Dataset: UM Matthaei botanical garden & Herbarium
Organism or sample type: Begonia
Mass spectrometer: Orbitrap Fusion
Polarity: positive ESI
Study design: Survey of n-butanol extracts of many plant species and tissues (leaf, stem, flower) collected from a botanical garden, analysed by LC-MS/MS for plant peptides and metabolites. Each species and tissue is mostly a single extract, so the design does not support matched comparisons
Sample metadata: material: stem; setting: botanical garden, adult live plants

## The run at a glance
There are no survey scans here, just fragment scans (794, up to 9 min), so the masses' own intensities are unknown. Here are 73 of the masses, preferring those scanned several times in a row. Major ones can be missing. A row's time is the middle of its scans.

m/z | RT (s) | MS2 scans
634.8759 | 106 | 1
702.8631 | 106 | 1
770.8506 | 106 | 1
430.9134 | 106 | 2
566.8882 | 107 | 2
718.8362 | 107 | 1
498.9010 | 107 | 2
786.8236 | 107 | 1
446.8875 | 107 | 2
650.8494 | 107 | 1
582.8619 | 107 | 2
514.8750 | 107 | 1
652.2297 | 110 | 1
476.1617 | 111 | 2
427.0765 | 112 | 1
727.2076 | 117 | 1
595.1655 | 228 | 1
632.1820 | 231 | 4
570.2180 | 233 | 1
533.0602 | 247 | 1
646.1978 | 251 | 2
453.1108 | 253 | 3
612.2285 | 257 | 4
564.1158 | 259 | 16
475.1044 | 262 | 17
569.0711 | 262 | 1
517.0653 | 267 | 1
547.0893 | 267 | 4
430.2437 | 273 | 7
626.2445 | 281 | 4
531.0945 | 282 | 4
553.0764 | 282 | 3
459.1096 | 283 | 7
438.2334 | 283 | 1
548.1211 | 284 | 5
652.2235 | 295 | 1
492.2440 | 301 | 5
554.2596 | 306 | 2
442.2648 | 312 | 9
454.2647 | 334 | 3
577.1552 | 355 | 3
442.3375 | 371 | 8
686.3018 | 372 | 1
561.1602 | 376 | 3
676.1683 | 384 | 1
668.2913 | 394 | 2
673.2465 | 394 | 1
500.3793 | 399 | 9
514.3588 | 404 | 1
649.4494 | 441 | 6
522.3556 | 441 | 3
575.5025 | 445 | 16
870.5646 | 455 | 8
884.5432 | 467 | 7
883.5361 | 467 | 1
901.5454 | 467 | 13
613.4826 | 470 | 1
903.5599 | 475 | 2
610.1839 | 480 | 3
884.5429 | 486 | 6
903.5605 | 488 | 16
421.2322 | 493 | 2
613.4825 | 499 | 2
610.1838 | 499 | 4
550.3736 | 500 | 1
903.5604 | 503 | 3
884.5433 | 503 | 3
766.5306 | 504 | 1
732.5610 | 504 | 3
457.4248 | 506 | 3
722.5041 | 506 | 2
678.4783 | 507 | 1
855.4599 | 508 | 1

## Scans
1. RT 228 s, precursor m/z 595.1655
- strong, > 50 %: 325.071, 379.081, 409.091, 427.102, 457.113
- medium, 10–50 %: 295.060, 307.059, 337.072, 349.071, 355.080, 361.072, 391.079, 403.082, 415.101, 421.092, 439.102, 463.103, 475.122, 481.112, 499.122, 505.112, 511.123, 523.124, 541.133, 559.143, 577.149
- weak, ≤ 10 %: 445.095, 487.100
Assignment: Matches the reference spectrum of Vicenin 2. Formula C27H30O15, ion [M+H]+, structure O=c1cc(-c2ccc(O)cc2)oc2c(C3OC(CO)C(O)C(O)C3O)c(O)c(C3OC(CO)C(O)C(O)C3O)c(O)c12. The spectrum does not separate it from 5,7-dihydroxy-3-(4-hydroxyphenyl)-6,8-bis[3,4,5-trihydroxy-6-(hydroxymethyl)oxan-2-yl]chromen-4-one (O=c1c(-c2ccc(O)cc2)coc2c(C3OC(CO)C(O)C(O)C3O)c(O)c(C3OC(CO)C(O)C(O)C3O)c(O)c12). Compound class: Phenylpropanoids and polyketides / Flavonoids.
Peak assignments: 295.060: C17H11O5+; 307.059: C18H11O5+; 325.071: C18H13O6+; 337.072: C19H13O6+; 355.080: C19H15O7+; 427.102: C22H19O9+; 445.095: C25H17O8+; 457.113: C23H21O10+; 463.103: C25H19O9+; 481.112: C25H21O10+; 499.122: C25H23O11+; 505.112: C27H21O10+; 511.123: C26H23O11+; 523.124: C27H23O11+; 541.133: C27H25O12+ (loss of 3 H2O); 559.143: C27H27O13+ (loss of 2 H2O)

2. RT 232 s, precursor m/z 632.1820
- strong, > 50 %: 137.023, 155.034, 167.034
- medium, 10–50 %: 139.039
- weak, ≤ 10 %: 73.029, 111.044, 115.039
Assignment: Likely formula C26H30O17 ([M+NH4]+, ion C26H34NO17+). Confidence 0.96.
Peak assignments: 73.029: C3H5O2+; 111.044: C6H7O2+; 115.039: C5H7O3+; 137.023: C7H5O3+; 139.039: C7H7O3+; 155.034: C7H7O4+; 167.034: C8H7O4+

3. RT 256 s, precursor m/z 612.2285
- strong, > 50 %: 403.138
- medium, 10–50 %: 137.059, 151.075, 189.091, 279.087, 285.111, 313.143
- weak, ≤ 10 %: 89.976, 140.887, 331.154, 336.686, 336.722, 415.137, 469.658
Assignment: Likely formula C28H34O14 ([M+NH4]+, ion C28H38NO14+). Confidence 0.93. Likely class: 2-arylbenzofuran flavonoids.
Peak assignments: 137.059: C8H9O2+; 151.075: C9H11O2+; 189.091: C12H13O2+; 279.087: C14H15O6+; 285.111: C17H17O4+; 313.143: C19H21O4+; 331.154: C19H23O5+; 403.138: C21H23O8+; 415.137: C22H23O8+

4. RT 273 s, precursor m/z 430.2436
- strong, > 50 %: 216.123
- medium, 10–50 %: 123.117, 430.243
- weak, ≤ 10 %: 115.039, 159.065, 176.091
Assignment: Likely COC(=O)CCC(=O)OCCN1C(C)(C)CC(OC(=O)CCC(=O)OC)CC1(C)C (C21H35NO8, [M+H]+). Confidence 0.77. Likely class: Carboxylic acids and derivatives.
Peak assignments: 115.039: C5H7O3+ (piece *C(=O)CCC(=O)OC); 123.117: C9H15+; 159.065: C7H11O4+ (piece *CCOC(=O)CCC(=O)OC); 176.091: C7H14NO4+; 216.123: C10H18NO4+; 430.243: precursor
Candidates for C21H35NO8 [M+H]+, with the chance of each: COC(=O)CCC(=O)OCCN1C(C)(C)CC(OC(=O)CCC(=O)OC)CC1(C)C, p=77%; other, p=23%

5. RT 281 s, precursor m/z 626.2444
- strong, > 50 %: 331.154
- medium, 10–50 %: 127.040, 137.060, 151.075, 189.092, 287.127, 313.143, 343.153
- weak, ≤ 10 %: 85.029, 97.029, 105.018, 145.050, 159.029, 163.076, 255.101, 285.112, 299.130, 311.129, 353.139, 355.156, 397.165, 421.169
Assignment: Likely formula C29H36O14 ([M+NH4]+, ion C29H40NO14+). Confidence 0.95.
Peak assignments: 85.029: C4H5O2+; 97.029: C5H5O2+; 105.018: C3H5O4+; 127.040: C6H7O3+; 137.060: C8H9O2+; 145.050: C6H9O4+; 151.075: C9H11O2+; 159.029: C6H7O5+; 163.076: C10H11O2+; 189.092: C12H13O2+; 255.101: C16H15O3+; 285.112: C17H17O4+; 287.127: C17H19O4+; 311.129: C19H19O4+; 313.143: C19H21O4+; 331.154: C19H23O5+; 343.153: C20H23O5+; 353.139: C21H21O5+; 397.165: C23H25O6+; 421.169: C18H29O11+
Candidates for C29H36O14 [M+NH4]+, with the chance of each: COc1cc(C2Oc3c(OC)cc(CCCO)cc3C2COC2OC(COC(=O)CC(=O)O)C(O)C(O)C2O)ccc1O (in silico), p=21%; other, p=79%

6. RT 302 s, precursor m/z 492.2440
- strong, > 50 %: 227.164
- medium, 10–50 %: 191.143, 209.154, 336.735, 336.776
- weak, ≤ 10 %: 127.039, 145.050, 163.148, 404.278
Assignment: Likely formula C22H34O11 ([M+NH4]+, ion C22H38NO11+). Confidence 0.97.
Peak assignments: 127.039: C6H7O3+; 145.050: C6H9O4+; 163.148: C12H19+; 191.143: C13H19O+; 209.154: C13H21O2+; 227.164: C13H23O3+

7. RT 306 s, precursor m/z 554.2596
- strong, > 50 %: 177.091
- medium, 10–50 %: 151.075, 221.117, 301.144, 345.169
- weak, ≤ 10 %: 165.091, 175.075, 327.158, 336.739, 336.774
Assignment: [M+NH4]+ of C27H36O11; a weak lead is COc1ccc(C2Oc3c(OC)cc(CCCO)cc3C2COC2OC(CO)C(O)C(O)C2O)cc1OC or something close to it. Confidence 0.51.
Peak assignments: 151.075: C9H11O2+; 165.091: C10H13O2+; 175.075: C11H11O2+; 177.091: C11H13O2+; 221.117: C13H17O3+; 301.144: C18H21O4+; 327.158: C20H23O4+; 345.169: C20H25O5+

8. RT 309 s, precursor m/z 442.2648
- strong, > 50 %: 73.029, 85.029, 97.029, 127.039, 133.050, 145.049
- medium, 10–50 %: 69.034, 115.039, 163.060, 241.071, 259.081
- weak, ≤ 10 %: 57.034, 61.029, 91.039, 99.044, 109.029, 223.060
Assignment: C19H36O10, seen as [M+NH4]+. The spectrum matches 2-octoxy-6-[[(2S,3R,4S,5R)-3,4,5-trihydroxyoxan-2-yl]oxymethyl]oxane-3,4,5-triol, CCCCCCCCOC1OC(COC2OCC(O)C(O)C2O)C(O)C(O)C1O (MSI level 2). Isomers are not excluded. (Fatty Acyls).
Peak assignments: 57.034: C3H5O+; 61.029: C2H5O2+; 69.034: C4H5O+; 73.029: C3H5O2+; 85.029: C4H5O2+; 91.039: C3H7O3+; 97.029: C5H5O2+; 99.044: C5H7O2+; 109.029: C6H5O2+; 115.039: C5H7O3+; 127.039: C6H7O3+; 133.050: C5H9O4+; 145.049: C6H9O4+; 163.060: C6H11O5+; 223.060: C11H11O5+; 241.071: C11H13O6+

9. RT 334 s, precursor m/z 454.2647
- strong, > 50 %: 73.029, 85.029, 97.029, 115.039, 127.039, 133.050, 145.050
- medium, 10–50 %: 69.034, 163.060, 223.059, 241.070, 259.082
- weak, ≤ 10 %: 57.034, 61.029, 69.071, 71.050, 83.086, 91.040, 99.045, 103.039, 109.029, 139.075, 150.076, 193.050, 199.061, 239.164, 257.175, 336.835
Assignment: Likely formula C20H36O10 ([M+NH4]+, ion C20H40NO10+). Confidence 1.00. Likely class: Fatty Acyls.
Peak assignments: 57.034: C3H5O+; 61.029: C2H5O2+; 69.034: C4H5O+; 69.071: C5H9+; 71.050: C4H7O+; 73.029: C3H5O2+; 83.086: C6H11+; 85.029: C4H5O2+; 91.040: C3H7O3+; 97.029: C5H5O2+; 99.045: C5H7O2+; 103.039: C4H7O3+; 109.029: C6H5O2+; 115.039: C5H7O3+; 127.039: C6H7O3+; 133.050: C5H9O4+; 139.075: C8H11O2+; 145.050: C6H9O4+; 150.076: C5H12NO4+; 163.060: C6H11O5+; 193.050: C10H9O4+; 199.061: C9H11O5+; 223.059: C11H11O5+; 239.164: C14H23O3+; 241.070: C11H13O6+; 257.175: C14H25O4+

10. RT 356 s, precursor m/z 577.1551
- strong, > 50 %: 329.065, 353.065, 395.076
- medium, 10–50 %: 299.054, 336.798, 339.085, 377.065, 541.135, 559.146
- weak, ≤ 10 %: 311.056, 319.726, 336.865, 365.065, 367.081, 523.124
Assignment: Likely formula C27H28O14 ([M+H]+, ion C27H29O14+). Confidence 0.99. Likely class: Flavonoids.
Peak assignments: 299.054: C16H11O6+; 311.056: C17H11O6+; 329.065: C17H13O7+; 339.085: C19H15O6+; 353.065: C19H13O7+; 365.065: C20H13O7+; 367.081: C20H15O7+; 395.076: C21H15O8+; 523.124: C27H23O11+ (loss of 3 H2O); 541.135: C27H25O12+ (loss of 2 H2O); 559.146: C27H27O13+ (loss of H2O)

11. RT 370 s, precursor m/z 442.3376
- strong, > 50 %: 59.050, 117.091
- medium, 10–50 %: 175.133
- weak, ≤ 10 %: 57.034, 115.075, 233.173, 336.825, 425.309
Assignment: Likely PPG (7), CC(O)COC(C)COC(C)COC(C)COC(C)COC(C)COC(C)CO (C21H44O8, [M+NH4]+). Confidence 0.86. Likely class: Organooxygen compounds.
Peak assignments: 57.034: C3H5O+; 59.050: C3H7O+; 115.075: C6H11O2+; 117.091: C6H13O2+; 175.133: C9H19O3+; 425.309: C21H45O8+ (loss of NH3)
Candidates for C21H44O8 [M+NH4]+, with the chance of each: PPG (7), CC(O)COC(C)COC(C)COC(C)COC(C)COC(C)COC(C)CO, p=86%; CC(O)COCC(C)OCC(C)OCC(C)OCC(C)OCC(C)OCC(C)O, p=3%; other, p=11%

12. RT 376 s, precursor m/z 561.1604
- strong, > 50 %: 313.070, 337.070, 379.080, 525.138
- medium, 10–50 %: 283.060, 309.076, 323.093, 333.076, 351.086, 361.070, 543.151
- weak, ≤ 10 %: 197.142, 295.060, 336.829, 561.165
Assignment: Likely formula C27H28O13 ([M+H]+, ion C27H29O13+). Confidence 0.97. Likely class: Flavonoids.
Peak assignments: 283.060: C16H11O5+; 295.060: C17H11O5+; 309.076: C18H13O5+; 313.070: C17H13O6+; 323.093: C19H15O5+; 333.076: C20H13O5+; 337.070: C19H13O6+; 351.086: C20H15O6+; 379.080: C21H15O7+; 525.138: C27H25O11+ (loss of 2 H2O); 543.151: C27H27O12+ (loss of H2O); 561.165: precursor

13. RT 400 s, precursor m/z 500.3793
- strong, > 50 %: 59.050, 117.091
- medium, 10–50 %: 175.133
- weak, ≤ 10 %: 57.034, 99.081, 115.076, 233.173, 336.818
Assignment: Likely PPG (8), CC(O)COC(C)COC(C)COC(C)COC(C)COC(C)COC(C)COC(C)CO (C24H50O9, [M+NH4]+). Confidence 0.72. Likely class: Organooxygen compounds.
Peak assignments: 57.034: C3H5O+; 59.050: C3H7O+; 99.081: C6H11O+; 115.076: C6H11O2+; 117.091: C6H13O2+; 175.133: C9H19O3+
Candidates for C24H50O9 [M+NH4]+, with the chance of each: PPG (8), CC(O)COC(C)COC(C)COC(C)COC(C)COC(C)COC(C)COC(C)CO, p=72%; CC(O)COC(C)COC(C)COC(C)COCC(C)OCC(C)OCC(C)OCC(C)O, p=6%; other, p=22%

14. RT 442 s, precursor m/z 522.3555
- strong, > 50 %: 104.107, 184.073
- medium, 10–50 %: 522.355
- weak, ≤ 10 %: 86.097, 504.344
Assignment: Fragments are those of a lysophosphatidylcholine. Mass fits LPC 18:1, C26H52NO7P, as [M+H]+.
Peak assignments: 86.097: C5H12N+; 104.107: C5H14NO+; 184.073: C5H15NO4P+; 504.344: C26H51NO6P+ (loss of H2O); 522.355: precursor

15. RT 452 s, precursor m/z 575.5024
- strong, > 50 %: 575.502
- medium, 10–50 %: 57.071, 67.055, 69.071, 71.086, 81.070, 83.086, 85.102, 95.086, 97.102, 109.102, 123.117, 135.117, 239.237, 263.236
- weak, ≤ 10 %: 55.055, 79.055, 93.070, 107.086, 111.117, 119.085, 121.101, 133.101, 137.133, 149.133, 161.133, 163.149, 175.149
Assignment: Likely formula C37H68O5 ([M+H-H2O]+, ion C37H67O4+). Confidence 0.95. Likely class: Glycerolipids.
Peak assignments: 55.055: C4H7+; 57.071: C4H9+; 67.055: C5H7+; 69.071: C5H9+; 71.086: C5H11+; 79.055: C6H7+; 81.070: C6H9+; 83.086: C6H11+; 85.102: C6H13+; 93.070: C7H9+; 95.086: C7H11+; 97.102: C7H13+; 107.086: C8H11+; 109.102: C8H13+; 111.117: C8H15+; 119.085: C9H11+; 121.101: C9H13+; 123.117: C9H15+; 133.101: C10H13+; 135.117: C10H15+; 137.133: C10H17+; 149.133: C11H17+; 161.133: C12H17+; 163.149: C12H19+; 175.149: C13H19+; 239.237: C16H31O+; 263.236: C18H31O+; 575.502: precursor

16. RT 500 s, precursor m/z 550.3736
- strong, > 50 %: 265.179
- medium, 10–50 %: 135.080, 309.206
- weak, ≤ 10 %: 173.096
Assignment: Tentatively CCCCOCCOCC(O)COc1ccc(C(C)(C)c2ccc(OCC(O)COCCCC)cc2)cc1 (C31H48O7, [M+NH4]+). Confidence 0.65. Likely class: Benzene and substituted derivatives.
Peak assignments: 135.080: C9H11O+; 173.096: C12H13O+; 265.179: C16H25O3+; 309.206: C18H29O4+
Candidates for C31H48O7 [M+NH4]+, with the chance of each: CCCCOCCOCC(O)COc1ccc(C(C)(C)c2ccc(OCC(O)COCCCC)cc2)cc1, p=65%; CC(C)COCCOCC(O)COc1ccc(C(C)(C)c2ccc(OCC(O)COCC(C)C)cc2)cc1 (in silico), p=3%; other, p=32%

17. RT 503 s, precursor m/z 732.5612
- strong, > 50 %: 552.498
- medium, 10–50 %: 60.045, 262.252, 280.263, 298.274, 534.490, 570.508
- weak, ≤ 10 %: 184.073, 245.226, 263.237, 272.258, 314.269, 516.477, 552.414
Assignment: Likely formula C40H77NO10 ([M+H]+, ion C40H78NO10+). Confidence 0.99. Likely class: Sphingolipids.
Peak assignments: 60.045: C2H6NO+; 245.226: C18H29+; 262.252: C18H32N+; 263.237: C18H31O+; 272.258: C16H34NO2+; 280.263: C18H34NO+; 298.274: C18H36NO2+; 314.269: C18H36NO3+; 534.490: C34H64NO3+; 552.414: C28H58NO9+; 552.498: C34H66NO4+; 570.508: C34H68NO5+

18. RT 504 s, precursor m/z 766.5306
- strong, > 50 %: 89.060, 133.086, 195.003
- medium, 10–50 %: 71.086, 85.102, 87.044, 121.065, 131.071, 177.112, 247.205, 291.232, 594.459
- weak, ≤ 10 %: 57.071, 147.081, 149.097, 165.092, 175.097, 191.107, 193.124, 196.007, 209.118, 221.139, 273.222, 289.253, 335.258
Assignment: [M+NH4]+ of C39H72O13; a weak lead is CCCCCCCCCc1ccc(OCCOCCOCCOCCOCCOCCOCCOCCOCCOCCOCCOCCO)cc1 or something close to it. Confidence 0.52.
Peak assignments: 57.071: C4H9+; 71.086: C5H11+; 85.102: C6H13+; 87.044: C4H7O2+; 89.060: C4H9O2+; 121.065: C8H9O+; 131.071: C6H11O3+; 133.086: C6H13O3+; 147.081: C10H11O+; 149.097: C10H13O+; 165.092: C10H13O2+; 175.097: C8H15O4+; 177.112: C8H17O4+; 191.107: C12H15O2+; 209.118: C12H17O3+; 221.139: C10H21O5+; 247.205: C17H27O+; 273.222: C19H29O+; 289.253: C20H33O+; 291.232: C19H31O2+; 335.258: C21H35O3+; 594.459: C31H64NO9+
Candidates for C39H72O13 [M+NH4]+, with the chance of each: CCCCCCCCCc1ccc(OCCOCCOCCOCCOCCOCCOCCOCCOCCOCCOCCOCCO)cc1, p=33%; CCCCCCC(C)(C)c1ccc(OCCOCCOCCOCCOCCOCCOCCOCCOCCOCCOCCOCCO)cc1, p=4%; other, p=63%

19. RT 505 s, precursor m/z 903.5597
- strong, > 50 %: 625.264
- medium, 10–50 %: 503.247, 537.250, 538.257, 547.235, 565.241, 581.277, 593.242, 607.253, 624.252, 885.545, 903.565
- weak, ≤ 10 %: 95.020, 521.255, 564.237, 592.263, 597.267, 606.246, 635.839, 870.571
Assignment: [M+H]+ of C55H74N4O7; a weak lead is C=Cc1c(C)c2cc3nc(c4c5nc(cc6[nH]c(cc1[nH]2)c(C)c6CC)C(C)=C5C(=O)OC4(O)C(=O)OC)C(CCC(=O)OCC=C(C)CCCC(C)CCCC(C)CCCC(C)C)C3C or something close to it. Confidence 0.61. Likely class: Tetrapyrroles and derivatives.
Peak assignments: 537.250: C32H33N4O4+; 547.235: C33H31N4O4+; 564.237: C35H34NO6+; 581.277: C34H37N4O5+; 593.242: C34H33N4O6+; 606.246: C37H36NO7+; 607.253: C35H35N4O6+; 625.264: C35H37N4O7+; 903.565: precursor

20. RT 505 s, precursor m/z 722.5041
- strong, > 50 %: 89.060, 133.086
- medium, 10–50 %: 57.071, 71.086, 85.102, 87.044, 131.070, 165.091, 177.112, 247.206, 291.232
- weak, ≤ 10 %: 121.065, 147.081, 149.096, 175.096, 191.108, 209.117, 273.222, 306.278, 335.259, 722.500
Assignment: [M+NH4]+ of C37H68O12; a weak lead is CCCCCCCCCc1ccc(OCCOCCOCCOCCOCCOCCOCCOCCOCCOCCOCCO)cc1 or something close to it. Confidence 0.53. Likely class: Phenol ethers.
Peak assignments: 57.071: C4H9+; 71.086: C5H11+; 85.102: C6H13+; 87.044: C4H7O2+; 89.060: C4H9O2+; 121.065: C8H9O+; 131.070: C6H11O3+; 133.086: C6H13O3+; 147.081: C10H11O+; 149.096: C10H13O+; 165.091: C10H13O2+; 175.096: C8H15O4+; 177.112: C8H17O4+; 191.108: C12H15O2+; 209.117: C12H17O3+; 247.206: C17H27O+; 273.222: C19H29O+; 291.232: C19H31O2+; 306.278: C20H36NO+; 335.259: C21H35O3+; 722.500: precursor
Candidates for C37H68O12 [M+NH4]+, with the chance of each: CCCCCCCCCc1ccc(OCCOCCOCCOCCOCCOCCOCCOCCOCCOCCOCCO)cc1, p=37%; CCCCCCC(C)(C)c1ccc(OCCOCCOCCOCCOCCOCCOCCOCCOCCOCCOCCO)cc1, p=11%; CCC(C)CCC(CC)c1ccc(OCCOCCOCCOCCOCCOCCOCCOCCOCCOCCOCCO)cc1, p=6%; other, p=46%

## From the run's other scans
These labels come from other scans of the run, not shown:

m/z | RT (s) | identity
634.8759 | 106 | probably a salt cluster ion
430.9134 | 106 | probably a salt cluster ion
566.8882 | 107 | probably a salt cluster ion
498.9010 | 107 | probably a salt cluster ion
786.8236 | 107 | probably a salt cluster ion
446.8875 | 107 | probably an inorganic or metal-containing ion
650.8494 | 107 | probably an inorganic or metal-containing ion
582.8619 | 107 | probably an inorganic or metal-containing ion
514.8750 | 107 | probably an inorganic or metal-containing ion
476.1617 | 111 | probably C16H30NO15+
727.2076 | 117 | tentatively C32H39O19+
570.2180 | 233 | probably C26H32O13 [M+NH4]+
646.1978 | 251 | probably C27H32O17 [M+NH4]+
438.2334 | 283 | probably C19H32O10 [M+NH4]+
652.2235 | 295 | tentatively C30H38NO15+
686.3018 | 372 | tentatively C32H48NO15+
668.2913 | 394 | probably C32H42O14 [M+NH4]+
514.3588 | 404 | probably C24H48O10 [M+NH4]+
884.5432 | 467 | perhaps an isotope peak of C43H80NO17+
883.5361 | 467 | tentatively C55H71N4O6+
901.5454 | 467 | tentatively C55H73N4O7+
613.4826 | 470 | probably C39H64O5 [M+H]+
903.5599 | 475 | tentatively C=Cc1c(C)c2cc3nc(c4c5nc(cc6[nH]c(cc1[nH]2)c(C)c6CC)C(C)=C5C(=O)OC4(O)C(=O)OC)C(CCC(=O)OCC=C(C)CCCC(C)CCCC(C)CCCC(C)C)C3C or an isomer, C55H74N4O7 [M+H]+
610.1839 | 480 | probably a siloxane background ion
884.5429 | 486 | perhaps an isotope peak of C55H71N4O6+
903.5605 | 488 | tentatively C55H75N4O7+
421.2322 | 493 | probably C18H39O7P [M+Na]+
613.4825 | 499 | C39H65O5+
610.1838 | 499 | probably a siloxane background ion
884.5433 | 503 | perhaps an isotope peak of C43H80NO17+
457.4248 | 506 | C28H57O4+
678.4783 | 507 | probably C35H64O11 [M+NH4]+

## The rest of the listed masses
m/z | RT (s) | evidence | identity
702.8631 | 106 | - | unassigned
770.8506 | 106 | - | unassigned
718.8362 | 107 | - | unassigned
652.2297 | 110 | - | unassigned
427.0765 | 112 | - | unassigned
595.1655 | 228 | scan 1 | putatively Vicenin 2 or an isomer, C27H30O15 [M+H]+
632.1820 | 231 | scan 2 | probably C26H30O17 [M+NH4]+
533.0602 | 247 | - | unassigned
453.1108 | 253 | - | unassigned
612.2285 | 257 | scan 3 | probably C28H34O14 [M+NH4]+
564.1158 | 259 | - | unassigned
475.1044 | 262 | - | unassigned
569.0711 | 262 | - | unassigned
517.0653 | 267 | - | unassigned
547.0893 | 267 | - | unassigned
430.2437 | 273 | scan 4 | likely COC(=O)CCC(=O)OCCN1C(C)(C)CC(OC(=O)CCC(=O)OC)CC1(C)C, C21H35NO8 [M+H]+, usually a lab contaminant
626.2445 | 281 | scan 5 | probably C29H36O14 [M+NH4]+
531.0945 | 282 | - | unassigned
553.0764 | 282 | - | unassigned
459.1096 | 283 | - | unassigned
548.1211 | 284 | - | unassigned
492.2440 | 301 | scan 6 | probably C22H34O11 [M+NH4]+
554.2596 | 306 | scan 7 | tentatively COc1ccc(C2Oc3c(OC)cc(CCCO)cc3C2COC2OC(CO)C(O)C(O)C2O)cc1OC or an isomer, C27H36O11 [M+NH4]+
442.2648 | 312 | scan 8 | putatively 2-octoxy-6-[[(2S,3R,4S,5R)-3,4,5-trihydroxyoxan-2-yl]oxymethyl]oxane-3,4,5-triol or an isomer, C19H36O10 [M+NH4]+
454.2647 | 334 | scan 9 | probably C20H36O10 [M+NH4]+
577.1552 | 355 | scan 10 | probably C27H28O14 [M+H]+
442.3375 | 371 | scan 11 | likely PPG (7), C21H44O8 [M+NH4]+, usually a lab contaminant
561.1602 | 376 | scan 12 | probably C27H28O13 [M+H]+
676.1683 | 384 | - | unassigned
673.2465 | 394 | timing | probably [M+Na]+ of the molecule that gives 668.2913 (C32H42O14)
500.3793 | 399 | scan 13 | likely PPG (8), C24H50O9 [M+NH4]+, usually a lab contaminant
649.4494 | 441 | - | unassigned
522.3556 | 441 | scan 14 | LPC 18:1, C26H52NO7P [M+H]+
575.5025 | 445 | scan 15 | probably C37H68O5 [M+H-H2O]+
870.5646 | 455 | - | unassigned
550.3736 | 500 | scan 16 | tentatively CCCCOCCOCC(O)COc1ccc(C(C)(C)c2ccc(OCC(O)COCCCC)cc2)cc1, C31H48O7 [M+NH4]+, usually a lab contaminant
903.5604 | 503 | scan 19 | tentatively C=Cc1c(C)c2cc3nc(c4c5nc(cc6[nH]c(cc1[nH]2)c(C)c6CC)C(C)=C5C(=O)OC4(O)C(=O)OC)C(CCC(=O)OCC=C(C)CCCC(C)CCCC(C)CCCC(C)C)C3C or an isomer, C55H74N4O7 [M+H]+
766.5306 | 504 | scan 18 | tentatively CCCCCCCCCc1ccc(OCCOCCOCCOCCOCCOCCOCCOCCOCCOCCOCCOCCO)cc1 or an isomer, C39H72O13 [M+NH4]+, usually a lab contaminant
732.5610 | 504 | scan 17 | probably C40H77NO10 [M+H]+
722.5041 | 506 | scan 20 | tentatively CCCCCCCCCc1ccc(OCCOCCOCCOCCOCCOCCOCCOCCOCCOCCOCCO)cc1 or an isomer, C37H68O12 [M+NH4]+, usually a lab contaminant
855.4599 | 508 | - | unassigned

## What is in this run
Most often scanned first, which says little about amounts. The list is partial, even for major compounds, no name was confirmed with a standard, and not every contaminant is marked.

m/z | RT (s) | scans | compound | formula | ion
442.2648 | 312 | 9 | putatively 2-octoxy-6-[[(2S,3R,4S,5R)-3,4,5-trihydroxyoxan-2-yl]oxymethyl]oxane-3,4,5-triol or an isomer | C19H36O10 | [M+NH4]+
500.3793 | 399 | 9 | likely PPG (8), usually a lab contaminant | C24H50O9 | [M+NH4]+
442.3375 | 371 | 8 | likely PPG (7), usually a lab contaminant | C21H44O8 | [M+NH4]+
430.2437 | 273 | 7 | likely COC(=O)CCC(=O)OCCN1C(C)(C)CC(OC(=O)CCC(=O)OC)CC1(C)C, usually a lab contaminant | C21H35NO8 | [M+H]+
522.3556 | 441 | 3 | LPC 18:1 | C26H52NO7P | [M+H]+
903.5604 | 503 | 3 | tentatively C=Cc1c(C)c2cc3nc(c4c5nc(cc6[nH]c(cc1[nH]2)c(C)c6CC)C(C)=C5C(=O)OC4(O)C(=O)OC)C(CCC(=O)OCC=C(C)CCCC(C)CCCC(C)CCCC(C)C)C3C or an isomer | C55H74N4O7 | [M+H]+
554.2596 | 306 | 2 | tentatively COc1ccc(C2Oc3c(OC)cc(CCCO)cc3C2COC2OC(CO)C(O)C(O)C2O)cc1OC or an isomer | C27H36O11 | [M+NH4]+
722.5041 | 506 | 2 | tentatively CCCCCCCCCc1ccc(OCCOCCOCCOCCOCCOCCOCCOCCOCCOCCOCCO)cc1 or an isomer, usually a lab contaminant | C37H68O12 | [M+NH4]+
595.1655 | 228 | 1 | putatively Vicenin 2 or an isomer | C27H30O15 | [M+H]+
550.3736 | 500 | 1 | tentatively CCCCOCCOCC(O)COc1ccc(C(C)(C)c2ccc(OCC(O)COCCCC)cc2)cc1, usually a lab contaminant | C31H48O7 | [M+NH4]+
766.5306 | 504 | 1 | tentatively CCCCCCCCCc1ccc(OCCOCCOCCOCCOCCOCCOCCOCCOCCOCCOCCOCCO)cc1 or an isomer, usually a lab contaminant | C39H72O13 | [M+NH4]+